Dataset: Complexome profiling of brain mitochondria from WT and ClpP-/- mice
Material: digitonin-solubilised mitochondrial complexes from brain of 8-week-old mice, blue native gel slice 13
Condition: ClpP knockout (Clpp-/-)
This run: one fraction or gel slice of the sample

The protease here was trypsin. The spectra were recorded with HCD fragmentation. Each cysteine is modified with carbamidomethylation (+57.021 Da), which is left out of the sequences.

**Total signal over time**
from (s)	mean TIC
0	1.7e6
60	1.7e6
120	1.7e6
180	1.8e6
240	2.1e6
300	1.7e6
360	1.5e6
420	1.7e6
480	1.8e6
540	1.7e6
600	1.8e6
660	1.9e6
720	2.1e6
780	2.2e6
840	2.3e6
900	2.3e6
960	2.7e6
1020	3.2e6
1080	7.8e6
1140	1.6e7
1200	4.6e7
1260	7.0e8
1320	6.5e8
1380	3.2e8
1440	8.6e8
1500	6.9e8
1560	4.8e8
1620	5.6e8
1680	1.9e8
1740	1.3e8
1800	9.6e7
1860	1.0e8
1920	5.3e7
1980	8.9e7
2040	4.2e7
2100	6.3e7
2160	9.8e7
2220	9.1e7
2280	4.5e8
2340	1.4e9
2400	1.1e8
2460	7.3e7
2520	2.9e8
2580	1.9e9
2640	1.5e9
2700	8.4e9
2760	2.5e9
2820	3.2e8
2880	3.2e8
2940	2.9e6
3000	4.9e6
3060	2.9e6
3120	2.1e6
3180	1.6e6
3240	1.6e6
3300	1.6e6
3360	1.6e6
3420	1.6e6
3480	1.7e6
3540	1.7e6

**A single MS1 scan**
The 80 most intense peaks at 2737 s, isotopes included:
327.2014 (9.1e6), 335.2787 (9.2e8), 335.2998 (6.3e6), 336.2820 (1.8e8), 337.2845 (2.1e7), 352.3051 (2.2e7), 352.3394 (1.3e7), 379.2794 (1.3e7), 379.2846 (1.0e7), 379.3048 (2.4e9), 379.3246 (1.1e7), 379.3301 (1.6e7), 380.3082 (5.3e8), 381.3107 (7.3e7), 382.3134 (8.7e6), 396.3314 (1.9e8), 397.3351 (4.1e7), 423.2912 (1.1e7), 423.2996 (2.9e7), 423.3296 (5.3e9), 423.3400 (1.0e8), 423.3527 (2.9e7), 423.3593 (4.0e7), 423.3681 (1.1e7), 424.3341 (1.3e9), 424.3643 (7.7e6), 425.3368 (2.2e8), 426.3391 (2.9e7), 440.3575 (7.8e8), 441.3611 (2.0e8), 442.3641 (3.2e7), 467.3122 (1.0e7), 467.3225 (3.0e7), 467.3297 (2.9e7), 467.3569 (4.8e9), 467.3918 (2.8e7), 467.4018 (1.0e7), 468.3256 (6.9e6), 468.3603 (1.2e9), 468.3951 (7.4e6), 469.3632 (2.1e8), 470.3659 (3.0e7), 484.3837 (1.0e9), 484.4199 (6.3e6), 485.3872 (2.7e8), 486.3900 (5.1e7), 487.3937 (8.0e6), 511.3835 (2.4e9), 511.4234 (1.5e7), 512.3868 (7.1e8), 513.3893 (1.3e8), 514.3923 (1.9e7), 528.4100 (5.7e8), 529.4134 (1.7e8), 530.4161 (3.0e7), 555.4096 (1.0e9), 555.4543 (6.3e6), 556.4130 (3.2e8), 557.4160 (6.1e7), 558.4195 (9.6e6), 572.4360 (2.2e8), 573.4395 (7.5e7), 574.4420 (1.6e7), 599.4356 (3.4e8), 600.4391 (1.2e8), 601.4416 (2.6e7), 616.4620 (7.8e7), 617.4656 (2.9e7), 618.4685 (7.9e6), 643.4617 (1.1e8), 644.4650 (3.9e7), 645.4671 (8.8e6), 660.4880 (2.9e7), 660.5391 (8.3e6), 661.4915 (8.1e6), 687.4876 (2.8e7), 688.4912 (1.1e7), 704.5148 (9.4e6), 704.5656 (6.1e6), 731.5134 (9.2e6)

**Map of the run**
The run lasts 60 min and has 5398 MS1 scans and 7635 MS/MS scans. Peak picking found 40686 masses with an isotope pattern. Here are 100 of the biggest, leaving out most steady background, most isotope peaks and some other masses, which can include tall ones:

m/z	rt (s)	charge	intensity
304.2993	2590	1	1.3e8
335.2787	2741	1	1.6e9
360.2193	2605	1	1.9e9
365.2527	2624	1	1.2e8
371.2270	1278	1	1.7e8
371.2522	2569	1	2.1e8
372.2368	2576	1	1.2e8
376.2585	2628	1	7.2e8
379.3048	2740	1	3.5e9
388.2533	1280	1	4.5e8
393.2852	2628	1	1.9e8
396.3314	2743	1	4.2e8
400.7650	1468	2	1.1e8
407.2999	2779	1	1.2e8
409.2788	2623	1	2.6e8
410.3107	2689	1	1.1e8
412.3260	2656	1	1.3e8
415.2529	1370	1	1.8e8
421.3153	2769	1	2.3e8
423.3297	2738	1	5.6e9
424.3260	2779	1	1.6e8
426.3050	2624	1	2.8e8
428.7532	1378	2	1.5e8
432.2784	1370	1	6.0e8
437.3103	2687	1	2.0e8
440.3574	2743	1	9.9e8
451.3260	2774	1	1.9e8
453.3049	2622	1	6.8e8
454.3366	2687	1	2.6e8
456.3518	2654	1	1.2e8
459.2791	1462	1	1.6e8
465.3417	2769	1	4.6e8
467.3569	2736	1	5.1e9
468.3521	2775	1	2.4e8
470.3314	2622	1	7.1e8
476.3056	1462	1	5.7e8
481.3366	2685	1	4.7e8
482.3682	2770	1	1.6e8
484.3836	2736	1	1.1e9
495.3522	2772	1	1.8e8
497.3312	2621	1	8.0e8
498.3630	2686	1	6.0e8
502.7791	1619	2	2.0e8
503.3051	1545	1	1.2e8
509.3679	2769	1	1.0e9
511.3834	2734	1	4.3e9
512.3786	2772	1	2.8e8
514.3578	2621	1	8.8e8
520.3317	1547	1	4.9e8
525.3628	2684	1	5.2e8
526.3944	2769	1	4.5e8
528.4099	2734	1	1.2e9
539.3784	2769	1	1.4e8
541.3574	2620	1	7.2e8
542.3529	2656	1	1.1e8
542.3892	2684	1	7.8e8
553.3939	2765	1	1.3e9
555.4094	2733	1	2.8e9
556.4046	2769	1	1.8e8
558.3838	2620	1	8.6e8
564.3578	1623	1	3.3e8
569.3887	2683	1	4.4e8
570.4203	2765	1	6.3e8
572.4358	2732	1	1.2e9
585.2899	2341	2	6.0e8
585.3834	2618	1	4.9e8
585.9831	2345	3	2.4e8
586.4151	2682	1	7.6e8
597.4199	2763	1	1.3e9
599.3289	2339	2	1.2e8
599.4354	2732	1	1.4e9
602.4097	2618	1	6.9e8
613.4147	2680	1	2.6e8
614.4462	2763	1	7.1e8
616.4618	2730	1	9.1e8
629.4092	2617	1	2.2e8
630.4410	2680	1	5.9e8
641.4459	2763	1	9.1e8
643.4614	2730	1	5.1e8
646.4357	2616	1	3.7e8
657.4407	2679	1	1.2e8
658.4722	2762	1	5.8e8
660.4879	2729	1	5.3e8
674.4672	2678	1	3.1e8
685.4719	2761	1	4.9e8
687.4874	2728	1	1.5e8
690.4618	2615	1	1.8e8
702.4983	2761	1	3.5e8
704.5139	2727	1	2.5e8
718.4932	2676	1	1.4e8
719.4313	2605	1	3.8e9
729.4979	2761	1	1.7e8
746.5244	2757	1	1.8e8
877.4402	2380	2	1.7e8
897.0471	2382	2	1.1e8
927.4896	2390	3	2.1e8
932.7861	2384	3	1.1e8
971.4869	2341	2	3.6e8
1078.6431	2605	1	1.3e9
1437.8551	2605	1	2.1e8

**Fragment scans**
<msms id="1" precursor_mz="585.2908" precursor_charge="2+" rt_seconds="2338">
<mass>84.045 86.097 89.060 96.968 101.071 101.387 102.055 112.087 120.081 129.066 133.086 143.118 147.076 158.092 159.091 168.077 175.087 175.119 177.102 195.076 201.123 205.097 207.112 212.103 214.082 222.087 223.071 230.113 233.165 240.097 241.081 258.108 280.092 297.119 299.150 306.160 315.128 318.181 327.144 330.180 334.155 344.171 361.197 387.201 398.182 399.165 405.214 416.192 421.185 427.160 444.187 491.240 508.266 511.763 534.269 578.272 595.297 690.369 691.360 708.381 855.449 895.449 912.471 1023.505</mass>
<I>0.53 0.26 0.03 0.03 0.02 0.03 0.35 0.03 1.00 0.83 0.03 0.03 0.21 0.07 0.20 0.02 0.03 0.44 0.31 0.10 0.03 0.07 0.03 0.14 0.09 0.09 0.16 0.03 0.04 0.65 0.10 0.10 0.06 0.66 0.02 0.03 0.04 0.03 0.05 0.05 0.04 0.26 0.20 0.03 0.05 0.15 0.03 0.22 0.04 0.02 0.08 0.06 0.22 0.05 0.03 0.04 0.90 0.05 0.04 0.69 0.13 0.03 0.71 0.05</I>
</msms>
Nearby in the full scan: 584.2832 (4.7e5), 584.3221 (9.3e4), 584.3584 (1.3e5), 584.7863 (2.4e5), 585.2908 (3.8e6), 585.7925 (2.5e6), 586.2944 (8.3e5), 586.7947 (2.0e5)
Annotation: imm. E-H2O at 84.05 | imm. L/I at 86.10 | imm. Q at 101.07 | a1+ at 102.06 | imm. R-NH3 at 112.09 | imm. F at 120.08 | y1-NH3+ at 158.09 | imm. W at 159.09 | y1+ at 175.12 | int(GF-CO) at 177.10 | int(LS) at 201.12 | int(GF) at 205.10 | a2+ at 230.11 | b2-H2O+ at 240.10 | b2-NH3+ at 241.08 | b2+ at 258.11 | b3-H2O+ at 297.12 | int(FW-CO) at 306.16 | b3+ at 315.13 | int(GFL) at 318.18 | int(FW) at 334.16 | y2-NH3+ at 344.17 | y2+ at 361.20 | int(GFLS) at 405.21 | int(SFW) at 421.19 | b4-H2O+ at 444.19 | y3-NH3+ at 491.24 | y3+ at 508.27 | y8-H2O++ at 511.76 | int(LSFW) at 534.27 | y4-NH3+ at 578.27 | y4+ at 595.30 | y5-H2O+ at 690.37 | y5-NH3+ at 691.36 | y5+ at 708.38 | y6+ at 855.45 | y7-NH3+ at 895.45 | y7+ at 912.47 | y8-NH3+ at 1023.51
Candidates:
1. EQGFLSFWR	0.99
Source protein: ADP/ATP translocase 1 (Slc25a4, P48962)

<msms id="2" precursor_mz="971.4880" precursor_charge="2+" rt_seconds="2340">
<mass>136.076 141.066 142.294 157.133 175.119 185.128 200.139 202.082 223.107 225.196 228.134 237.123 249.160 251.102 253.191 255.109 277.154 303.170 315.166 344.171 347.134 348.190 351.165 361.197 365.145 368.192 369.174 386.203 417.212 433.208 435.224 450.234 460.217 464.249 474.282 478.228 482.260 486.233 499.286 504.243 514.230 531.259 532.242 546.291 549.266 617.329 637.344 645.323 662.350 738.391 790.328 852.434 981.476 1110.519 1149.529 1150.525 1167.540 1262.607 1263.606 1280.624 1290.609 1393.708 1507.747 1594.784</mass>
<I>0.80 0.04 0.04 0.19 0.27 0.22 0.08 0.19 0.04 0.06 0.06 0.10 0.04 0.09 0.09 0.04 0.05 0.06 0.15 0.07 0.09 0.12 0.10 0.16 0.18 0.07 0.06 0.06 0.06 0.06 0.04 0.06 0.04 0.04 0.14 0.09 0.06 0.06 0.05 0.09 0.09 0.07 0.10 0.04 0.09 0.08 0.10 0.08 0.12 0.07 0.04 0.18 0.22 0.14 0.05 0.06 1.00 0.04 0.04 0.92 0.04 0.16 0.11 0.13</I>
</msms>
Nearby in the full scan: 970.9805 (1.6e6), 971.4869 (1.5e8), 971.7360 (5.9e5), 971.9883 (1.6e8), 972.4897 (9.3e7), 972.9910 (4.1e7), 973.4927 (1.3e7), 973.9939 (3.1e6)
Annotation: imm. Y at 136.08 | a2+ at 157.13 | y1+ at 175.12 | b2+ at 185.13 | int(NI-CO) at 200.14 | int(SN) at 202.08 | int(YS-CO) at 223.11 | int(NI) at 228.13 | int(LY-CO) at 249.16 | int(YS) at 251.10 | int(LY) at 277.15 | int(SNI) at 315.17 | y2-NH3+ at 344.17 | int(YSN-H2O) at 347.13 | b3+ at 348.19 | y2+ at 361.20 | int(YSN) at 365.15 | b4-H2O+ at 417.21 | b4+ at 435.22 | y3+ at 474.28 | int(LYSN) at 478.23 | b5-H2O+ at 531.26 | b5-NH3+ at 532.24 | b5+ at 549.27 | y4+ at 637.34 | b6-NH3+ at 645.32 | b6+ at 662.35 | y5+ at 738.39 | y6+ at 852.43 | y7+ at 981.48 | y8+ at 1110.52 | y9-H2O+ at 1149.53 | y9-H2O+ isotope at 1150.53 | y9+ at 1167.54 | y10-H2O+ at 1262.61 | y10-NH3+ at 1263.61 | y10+ at 1280.62 | y11+ at 1393.71 | y12+ at 1507.75 | y13+ at 1594.78
Candidates:
1. ALYSNILGEENTYLWR	0.99
Source protein: Solute carrier family 25 member 3 (Slc25a3, Q8VEM8)

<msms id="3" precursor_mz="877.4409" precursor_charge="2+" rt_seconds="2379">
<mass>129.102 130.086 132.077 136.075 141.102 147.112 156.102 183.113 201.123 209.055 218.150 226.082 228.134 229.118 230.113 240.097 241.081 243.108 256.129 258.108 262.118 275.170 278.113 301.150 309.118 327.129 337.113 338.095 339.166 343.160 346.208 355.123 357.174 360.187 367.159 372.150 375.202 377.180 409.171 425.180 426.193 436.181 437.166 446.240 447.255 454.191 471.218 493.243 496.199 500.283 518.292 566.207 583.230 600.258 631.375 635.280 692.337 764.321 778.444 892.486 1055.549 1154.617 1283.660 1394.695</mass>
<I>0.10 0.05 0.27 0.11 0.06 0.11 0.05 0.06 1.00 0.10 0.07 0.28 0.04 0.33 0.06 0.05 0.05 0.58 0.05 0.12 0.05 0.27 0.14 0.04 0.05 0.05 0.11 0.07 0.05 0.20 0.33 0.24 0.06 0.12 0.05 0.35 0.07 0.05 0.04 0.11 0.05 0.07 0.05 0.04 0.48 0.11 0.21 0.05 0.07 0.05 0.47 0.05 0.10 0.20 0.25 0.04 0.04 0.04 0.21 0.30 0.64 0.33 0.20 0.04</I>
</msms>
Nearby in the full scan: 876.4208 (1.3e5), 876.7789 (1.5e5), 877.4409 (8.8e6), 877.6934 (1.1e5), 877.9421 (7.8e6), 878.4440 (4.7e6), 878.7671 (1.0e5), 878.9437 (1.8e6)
Annotation: y1-H2O+ at 129.10 | y1-NH3+ at 130.09 | imm. Y at 136.08 | y1+ at 147.11 | a2+ at 201.12 | y2+ at 218.15 | int(IN) at 228.13 | b2+ at 229.12 | int(TAG) at 230.11 | int(QE-H2O) at 240.10 | int(NQ) at 243.11 | int(QE) at 258.11 | int(NF) at 262.12 | y3+ at 275.17 | int(YN) at 278.11 | int(ATAG) at 301.15 | int(QEV-H2O) at 339.17 | b3+ at 343.16 | y4+ at 346.21 | int(QEV) at 357.17 | int(NQE) at 372.15 | int(NFL) at 375.20 | int(VYN) at 377.18 | int(YNF) at 425.18 | int(NFLA) at 446.24 | y5+ at 447.26 | b4-NH3+ at 454.19 | b4+ at 471.22 | y6-H2O+ at 500.28 | y6+ at 518.29 | b5-NH3+ at 583.23 | b5+ at 600.26 | y7+ at 631.38 | y8+ at 778.44 | y9+ at 892.49 | y10+ at 1055.55 | y11+ at 1154.62 | y12+ at 1283.66 | y13-NH3+ at 1394.70
Candidates:
1. DINQEVYNFLATAGAK	0.99
Source protein: Aconitate hydratase, mitochondrial (Aco2, Q99KI0)

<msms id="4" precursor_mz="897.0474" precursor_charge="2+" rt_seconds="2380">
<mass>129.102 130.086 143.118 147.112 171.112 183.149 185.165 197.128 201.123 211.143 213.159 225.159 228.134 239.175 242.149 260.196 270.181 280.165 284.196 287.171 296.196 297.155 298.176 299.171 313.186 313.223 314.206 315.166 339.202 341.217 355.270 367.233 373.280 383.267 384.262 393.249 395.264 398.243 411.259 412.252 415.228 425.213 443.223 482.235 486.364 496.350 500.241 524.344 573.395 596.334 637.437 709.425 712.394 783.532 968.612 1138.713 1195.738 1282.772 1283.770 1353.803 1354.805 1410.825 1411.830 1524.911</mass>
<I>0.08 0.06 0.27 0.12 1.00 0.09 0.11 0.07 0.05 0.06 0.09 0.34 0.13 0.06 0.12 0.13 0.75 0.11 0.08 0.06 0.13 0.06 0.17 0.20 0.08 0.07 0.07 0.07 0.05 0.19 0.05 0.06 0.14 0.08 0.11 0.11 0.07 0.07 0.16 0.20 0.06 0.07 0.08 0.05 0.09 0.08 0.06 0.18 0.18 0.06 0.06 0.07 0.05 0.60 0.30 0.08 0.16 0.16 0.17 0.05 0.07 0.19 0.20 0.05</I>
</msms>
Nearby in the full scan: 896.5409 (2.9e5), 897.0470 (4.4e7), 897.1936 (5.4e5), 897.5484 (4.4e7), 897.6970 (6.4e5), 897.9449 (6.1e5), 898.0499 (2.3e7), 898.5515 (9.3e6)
Annotation: y1-H2O+ at 129.10 | y1-NH3+ at 130.09 | a2+ at 143.12 | y1+ at 147.11 | b2+ at 171.11 | int(PL-CO) at 183.15 | int(VL-CO) at 185.17 | int(LS) at 201.12 | int(PL) at 211.14 | int(VL) at 213.16 | int(GGI) at 228.13 | int(LGA) at 242.15 | y2+ at 260.20 | b3+ at 270.18 | int(PLS-H2O) at 280.17 | int(AVL) at 284.20 | int(LSL-H2O) at 296.20 | int(PLS) at 298.18 | int(IGQ) at 299.17 | int(LSL) at 314.21 | int(SGGI) at 315.17 | int(QPL) at 339.20 | int(AVLG) at 341.22 | y3-H2O+ at 355.27 | y3+ at 373.28 | b4+ at 383.27 | int(PLSL) at 411.26 | y4+ at 486.36 | int(PLSLL) at 524.34 | y5+ at 573.40 | b9+ at 712.39 | y7+ at 783.53 | y9+ at 968.61 | y11+ at 1138.71 | y12+ at 1195.74 | y13+ at 1282.77 | y13+ isotope at 1283.77 | y14+ at 1353.80 | y14+ isotope at 1354.81 | y15+ at 1410.83 | y15+ isotope at 1411.83
Candidates:
1. VAVLGASGGIGQPLSLLLK	0.99
Source protein: Malate dehydrogenase, mitochondrial (Mdh2, P08249)

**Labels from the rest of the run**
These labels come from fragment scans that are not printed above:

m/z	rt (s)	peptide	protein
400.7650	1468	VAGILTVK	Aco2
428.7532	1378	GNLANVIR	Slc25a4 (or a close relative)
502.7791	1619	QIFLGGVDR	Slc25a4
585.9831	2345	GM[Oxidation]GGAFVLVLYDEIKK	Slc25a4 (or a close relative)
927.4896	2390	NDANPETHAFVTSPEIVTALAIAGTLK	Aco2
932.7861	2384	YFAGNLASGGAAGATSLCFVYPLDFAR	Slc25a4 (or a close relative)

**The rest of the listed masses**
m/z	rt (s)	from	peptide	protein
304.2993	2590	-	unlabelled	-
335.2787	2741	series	probably a PEG-type polymer or detergent, in a series 44.026 Da apart in neutral mass	-
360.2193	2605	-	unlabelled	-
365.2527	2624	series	probably a PEG-type polymer or detergent, in a series 44.026 Da apart in neutral mass	-
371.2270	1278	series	probably a PEG-type polymer or detergent, in a series 44.026 Da apart in neutral mass	-
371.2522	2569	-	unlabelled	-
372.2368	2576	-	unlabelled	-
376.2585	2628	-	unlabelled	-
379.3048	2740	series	probably a PEG-type polymer or detergent, in a series 44.026 Da apart in neutral mass	-
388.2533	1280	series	probably a PEG-type polymer or detergent, in a series 44.026 Da apart in neutral mass	-
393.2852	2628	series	probably a PEG-type polymer or detergent, in a series 44.026 Da apart in neutral mass	-
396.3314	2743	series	probably a PEG-type polymer or detergent, in a series 44.026 Da apart in neutral mass	-
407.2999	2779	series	probably a PEG-type polymer or detergent, in a series 44.026 Da apart in neutral mass	-
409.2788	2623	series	probably a PEG-type polymer or detergent, in a series 44.026 Da apart in neutral mass	-
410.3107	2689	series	probably a PEG-type polymer or detergent, in a series 44.026 Da apart in neutral mass	-
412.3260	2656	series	probably a PEG-type polymer or detergent, in a series 44.026 Da apart in neutral mass	-
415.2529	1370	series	probably a PEG-type polymer or detergent, in a series 44.026 Da apart in neutral mass	-
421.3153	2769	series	probably a PEG-type polymer or detergent, in a series 44.026 Da apart in neutral mass	-
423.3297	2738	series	probably a PEG-type polymer or detergent, in a series 44.026 Da apart in neutral mass	-
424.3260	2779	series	probably a PEG-type polymer or detergent, in a series 44.026 Da apart in neutral mass	-
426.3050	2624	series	probably a PEG-type polymer or detergent, in a series 44.026 Da apart in neutral mass	-
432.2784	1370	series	probably a PEG-type polymer or detergent, in a series 44.026 Da apart in neutral mass	-
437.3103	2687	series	probably a PEG-type polymer or detergent, in a series 44.026 Da apart in neutral mass	-
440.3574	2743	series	probably a PEG-type polymer or detergent, in a series 44.026 Da apart in neutral mass	-
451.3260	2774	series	probably a PEG-type polymer or detergent, in a series 44.026 Da apart in neutral mass	-
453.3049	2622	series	probably a PEG-type polymer or detergent, in a series 44.026 Da apart in neutral mass	-
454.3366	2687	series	probably a PEG-type polymer or detergent, in a series 44.026 Da apart in neutral mass	-
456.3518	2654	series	probably a PEG-type polymer or detergent, in a series 44.026 Da apart in neutral mass	-
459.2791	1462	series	probably a PEG-type polymer or detergent, in a series 44.026 Da apart in neutral mass	-
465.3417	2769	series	probably a PEG-type polymer or detergent, in a series 44.026 Da apart in neutral mass	-
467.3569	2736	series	probably a PEG-type polymer or detergent, in a series 44.026 Da apart in neutral mass	-
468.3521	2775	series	probably a PEG-type polymer or detergent, in a series 44.026 Da apart in neutral mass	-
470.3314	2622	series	probably a PEG-type polymer or detergent, in a series 44.026 Da apart in neutral mass	-
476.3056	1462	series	probably a PEG-type polymer or detergent, in a series 44.026 Da apart in neutral mass	-
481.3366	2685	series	probably a PEG-type polymer or detergent, in a series 44.026 Da apart in neutral mass	-
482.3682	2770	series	probably a PEG-type polymer or detergent, in a series 44.026 Da apart in neutral mass	-
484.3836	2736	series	probably a PEG-type polymer or detergent, in a series 44.026 Da apart in neutral mass	-
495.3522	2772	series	probably a PEG-type polymer or detergent, in a series 44.026 Da apart in neutral mass	-
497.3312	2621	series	probably a PEG-type polymer or detergent, in a series 44.026 Da apart in neutral mass	-
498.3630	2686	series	probably a PEG-type polymer or detergent, in a series 44.026 Da apart in neutral mass	-
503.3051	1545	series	probably a PEG-type polymer or detergent, in a series 44.026 Da apart in neutral mass	-
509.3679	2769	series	probably a PEG-type polymer or detergent, in a series 44.026 Da apart in neutral mass	-
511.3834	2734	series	probably a PEG-type polymer or detergent, in a series 44.026 Da apart in neutral mass	-
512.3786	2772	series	probably a PEG-type polymer or detergent, in a series 44.026 Da apart in neutral mass	-
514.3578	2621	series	probably a PEG-type polymer or detergent, in a series 44.026 Da apart in neutral mass	-
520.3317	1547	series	probably a PEG-type polymer or detergent, in a series 44.026 Da apart in neutral mass	-
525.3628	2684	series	probably a PEG-type polymer or detergent, in a series 44.026 Da apart in neutral mass	-
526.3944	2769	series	probably a PEG-type polymer or detergent, in a series 44.026 Da apart in neutral mass	-
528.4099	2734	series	probably a PEG-type polymer or detergent, in a series 44.026 Da apart in neutral mass	-
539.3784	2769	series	probably a PEG-type polymer or detergent, in a series 44.026 Da apart in neutral mass	-
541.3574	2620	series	probably a PEG-type polymer or detergent, in a series 44.026 Da apart in neutral mass	-
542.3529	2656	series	probably a PEG-type polymer or detergent, in a series 44.026 Da apart in neutral mass	-
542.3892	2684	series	probably a PEG-type polymer or detergent, in a series 44.026 Da apart in neutral mass	-
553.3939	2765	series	probably a PEG-type polymer or detergent, in a series 44.026 Da apart in neutral mass	-
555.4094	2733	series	probably a PEG-type polymer or detergent, in a series 44.026 Da apart in neutral mass	-
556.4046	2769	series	probably a PEG-type polymer or detergent, in a series 44.026 Da apart in neutral mass	-
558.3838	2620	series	probably a PEG-type polymer or detergent, in a series 44.026 Da apart in neutral mass	-
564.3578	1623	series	probably a PEG-type polymer or detergent, in a series 44.026 Da apart in neutral mass	-
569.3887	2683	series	probably a PEG-type polymer or detergent, in a series 44.026 Da apart in neutral mass	-
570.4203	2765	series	probably a PEG-type polymer or detergent, in a series 44.026 Da apart in neutral mass	-
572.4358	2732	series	probably a PEG-type polymer or detergent, in a series 44.026 Da apart in neutral mass	-
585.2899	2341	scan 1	EQGFLSFWR	Slc25a4
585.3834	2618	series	probably a PEG-type polymer or detergent, in a series 44.026 Da apart in neutral mass	-
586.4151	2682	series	probably a PEG-type polymer or detergent, in a series 44.026 Da apart in neutral mass	-
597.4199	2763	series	probably a PEG-type polymer or detergent, in a series 44.026 Da apart in neutral mass	-
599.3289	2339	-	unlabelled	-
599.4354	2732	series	probably a PEG-type polymer or detergent, in a series 44.026 Da apart in neutral mass	-
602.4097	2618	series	probably a PEG-type polymer or detergent, in a series 44.026 Da apart in neutral mass	-
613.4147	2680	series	probably a PEG-type polymer or detergent, in a series 44.026 Da apart in neutral mass	-
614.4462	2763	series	probably a PEG-type polymer or detergent, in a series 44.026 Da apart in neutral mass	-
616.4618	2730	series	probably a PEG-type polymer or detergent, in a series 44.026 Da apart in neutral mass	-
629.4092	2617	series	probably a PEG-type polymer or detergent, in a series 44.026 Da apart in neutral mass	-
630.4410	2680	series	probably a PEG-type polymer or detergent, in a series 44.026 Da apart in neutral mass	-
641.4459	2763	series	probably a PEG-type polymer or detergent, in a series 44.026 Da apart in neutral mass	-
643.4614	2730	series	probably a PEG-type polymer or detergent, in a series 44.026 Da apart in neutral mass	-
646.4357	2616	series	probably a PEG-type polymer or detergent, in a series 44.026 Da apart in neutral mass	-
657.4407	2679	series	probably a PEG-type polymer or detergent, in a series 44.026 Da apart in neutral mass	-
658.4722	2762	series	probably a PEG-type polymer or detergent, in a series 44.026 Da apart in neutral mass	-
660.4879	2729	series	probably a PEG-type polymer or detergent, in a series 44.026 Da apart in neutral mass	-
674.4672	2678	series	probably a PEG-type polymer or detergent, in a series 44.026 Da apart in neutral mass	-
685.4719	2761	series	probably a PEG-type polymer or detergent, in a series 44.026 Da apart in neutral mass	-
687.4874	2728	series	probably a PEG-type polymer or detergent, in a series 44.026 Da apart in neutral mass	-
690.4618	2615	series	probably a PEG-type polymer or detergent, in a series 44.026 Da apart in neutral mass	-
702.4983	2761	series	probably a PEG-type polymer or detergent, in a series 44.026 Da apart in neutral mass	-
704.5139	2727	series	probably a PEG-type polymer or detergent, in a series 44.026 Da apart in neutral mass	-
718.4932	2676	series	probably a PEG-type polymer or detergent, in a series 44.026 Da apart in neutral mass	-
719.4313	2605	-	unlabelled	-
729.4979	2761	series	probably a PEG-type polymer or detergent, in a series 44.026 Da apart in neutral mass	-
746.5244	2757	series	probably a PEG-type polymer or detergent, in a series 44.026 Da apart in neutral mass	-
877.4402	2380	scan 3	DINQEVYNFLATAGAK	Aco2
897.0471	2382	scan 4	VAVLGASGGIGQPLSLLLK	Mdh2
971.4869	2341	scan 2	ALYSNILGEENTYLWR	Slc25a3
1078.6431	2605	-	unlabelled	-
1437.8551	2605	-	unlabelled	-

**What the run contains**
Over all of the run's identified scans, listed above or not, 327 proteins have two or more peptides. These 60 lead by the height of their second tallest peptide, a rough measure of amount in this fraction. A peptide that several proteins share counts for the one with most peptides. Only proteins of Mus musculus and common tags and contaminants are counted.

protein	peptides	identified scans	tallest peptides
ADP/ATP translocase 1 (Slc25a4, P48962)	35	101	6.0e8 4.5e8 2.4e8
Aconitate hydratase, mitochondrial (Aco2, Q99KI0)	53	128	2.1e8 1.7e8 1.1e8
Solute carrier family 25 member 3 (Slc25a3, Q8VEM8)	27	65	3.6e8 7.7e7 4.6e7
Malate dehydrogenase, mitochondrial (Mdh2, P08249)	14	41	1.1e8 4.3e7 2.7e7
ADP/ATP translocase 2 (Slc25a5, P51881)	11	24	3.0e7 2.8e7 2.7e7
Citrate synthase, mitochondrial (Cs, Q9CZU6)	26	42	2.1e7 2.1e7 1.6e7
Tubulin alpha-1A chain (Tuba1a, P68369) (or a close relative)	22	43	3.2e7 1.4e7 9.1e6
Albumin (ALB, P02769, Bos taurus), a common contaminant	46	85	7.7e7 1.2e7 9.1e6
Tubulin beta-2A chain (Tubb2a, Q7TMM9)	29	50	3.0e7 1.2e7 3.4e6
Stress-70 protein, mitochondrial (Hspa9, P38647)	29	53	2.8e7 1.1e7 1.1e7
Non-selective voltage-gated ion channel VDAC1 (Vdac1, Q60932)	19	41	1.9e7 1.1e7 1.1e7
CDGSH iron-sulfur domain-containing protein 1 (Cisd1, Q91WS0)	7	14	1.8e7 1.1e7 1.2e6
ATP synthase F(1) complex subunit alpha, mitochondrial (Atp5f1a, Q03265)	26	37	2.7e7 9.1e6 6.8e6
Mitochondrial glutamate carrier 1 (Slc25a22, Q9D6M3)	15	19	1.9e7 9.0e6 8.1e6
Mitochondrial 2-oxoglutarate/malate carrier protein (Slc25a11, Q9CR62)	12	17	1.1e7 8.6e6 2.4e6
4-aminobutyrate aminotransferase, mitochondrial (Abat, P61922)	16	23	1.1e7 8.5e6 5.1e6
Succinate dehydrogenase [ubiquinone] flavoprotein subunit, mitochondrial (Sdha, Q8K2B3)	29	40	6.0e7 7.7e6 6.0e6
Heat shock protein 75 kDa, mitochondrial (Trap1, Q9CQN1)	22	27	1.6e7 6.5e6 2.4e6
Electron transfer flavoprotein-ubiquinone oxidoreductase, mitochondrial (Etfdh, Q921G7)	20	29	9.1e6 6.4e6 6.2e6
Long-chain-fatty-acid--CoA ligase 6 (Acsl6, Q91WC3)	24	30	1.1e7 6.0e6 1.6e6
Mitochondrial carrier homolog 2 (Mtch2, Q791V5)	13	28	8.6e6 5.6e6 5.3e6
60 kDa heat shock protein, mitochondrial (Hspd1, P63038)	22	32	2.7e7 4.9e6 4.4e6
Succinate--CoA ligase [ADP-forming] subunit beta, mitochondrial (Sucla2, Q9Z2I9)	21	27	7.3e6 4.9e6 3.9e6
Ras-related protein Rab-3A (Rab3a, P63011)	9	12	4.8e6 4.8e6 3.2e6
Trypsin (P00761, Sus scrofa), a common contaminant	5	13	1.4e7 4.7e6 4.6e5
Tubulin alpha-4A chain (Tuba4a, P68368)	4	5	1.6e7 4.7e6 1.4e6
Syntaxin-binding protein 1 (Stxbp1, O08599)	25	32	5.7e6 4.4e6 3.2e6
Sideroflexin-5 (Sfxn5, Q925N0)	13	20	6.4e6 4.2e6 1.5e6
Succinyl-CoA:3-ketoacid coenzyme A transferase 1, mitochondrial (Oxct1, Q9D0K2)	13	18	5.5e6 4.1e6 4.1e6
Transmembrane protein 65 (Tmem65, Q4VAE3)	6	12	4.2e6 3.9e6 2.1e6
Glutaminase kidney isoform, mitochondrial (Gls, D3Z7P3)	25	39	4.5e6 3.7e6 3.6e6
Synapsin-2 (Syn2, Q64332)	18	26	4.1e6 3.7e6 3.6e6
Sideroflexin-3 (Sfxn3, Q91V61)	14	20	6.2e6 3.5e6 2.5e6
Elongation factor G, mitochondrial (Gfm1, Q8K0D5)	18	19	9.4e6 3.2e6 1.2e6
Keratin, type II cytoskeletal 1 (KRT1, P04264, Homo sapiens), a common contaminant	11	12	6.6e6 3.1e6 2.9e6
Saccharopine dehydrogenase-like oxidoreductase (Sccpdh, Q8R127)	8	9	4.8e6 3.1e6 8.8e5
Cytochrome c oxidase subunit NDUFA4 (Ndufa4, Q62425)	3	3	1.2e7 3.1e6 1.0e4
10 kDa heat shock protein, mitochondrial (Hspe1, Q64433)	7	12	7.4e6 3.0e6 2.4e6
Non-selective voltage-gated ion channel VDAC2 (Vdac2, Q60930)	11	14	4.3e6 2.8e6 2.3e6
Elongation factor Tu, mitochondrial (Tufm, Q8BFR5)	14	18	8.9e6 2.7e6 2.4e6
Isocitrate dehydrogenase [NAD] subunit, mitochondrial (Idh3b, Q91VA7)	8	11	4.2e6 2.5e6 2.4e6
Tubulin beta-4B chain (Tubb4b, P68372)	7	8	2.9e6 2.4e6 1.3e6
Phosphoglycerate mutase 1 (Pgam1, Q9DBJ1)	8	13	5.3e6 2.3e6 2.5e5
Ubiquitin carboxyl-terminal hydrolase 5 (Usp5, P56399)	8	8	4.3e6 2.3e6 4.8e5
Electrogenic aspartate/glutamate antiporter SLC25A12, mitochondrial (Slc25a12, Q8BH59)	26	33	3.0e6 2.2e6 1.6e6
Enoyl-CoA hydratase, mitochondrial (Echs1, Q8BH95)	11	17	7.8e6 2.0e6 1.4e6
Sideroflexin-1 (Sfxn1, Q99JR1)	9	10	2.2e6 2.0e6 2.0e6
MICOS complex subunit Mic26 (Apoo, Q9DCZ4)	3	3	2.8e6 2.0e6 1.8e5
Synaptophysin (Syp, Q62277)	4	5	1.9e6 1.9e6 4.9e5
Heat shock cognate 71 kDa protein (Hspa8, P63017)	21	27	2.9e6 1.7e6 1.0e6
Mitochondrial pyruvate carrier 2 (Mpc2, Q9D023)	7	13	2.8e6 1.7e6 1.5e6
2-amino-3-ketobutyrate coenzyme A ligase, mitochondrial (Gcat, O88986)	5	5	2.1e6 1.7e6 1.5e5
ATP synthase F(1) complex catalytic subunit beta, mitochondrial (Atp5f1b, P56480)	11	13	5.1e6 1.5e6 1.4e6
Mitochondrial import receptor subunit TOM70 (Tomm70, Q9CZW5)	9	10	1.6e6 1.5e6 4.9e5
Guanine nucleotide-binding protein G(o) subunit alpha (Gnao1, P18872)	8	9	2.6e6 1.5e6 8.5e5
Guanine nucleotide-binding protein G(I)/G(S)/G(T) subunit beta-1 (Gnb1, P62874)	7	8	5.8e6 1.5e6 6.8e5
Tubulin beta-5 chain (Tubb5, P99024)	3	3	3.0e6 1.5e6 4.6e5
Ubiquitin-like modifier-activating enzyme 1 (Uba1, Q02053)	19	23	2.5e6 1.4e6 6.2e5
Keratin, type I cytoskeletal 9 (KRT9, P35527, Homo sapiens), a common contaminant	10	12	1.4e6 1.3e6 1.3e6
Ganglioside-induced differentiation-associated protein 1 (Gdap1, O88741)	4	4	2.7e6 1.3e6 4.6e5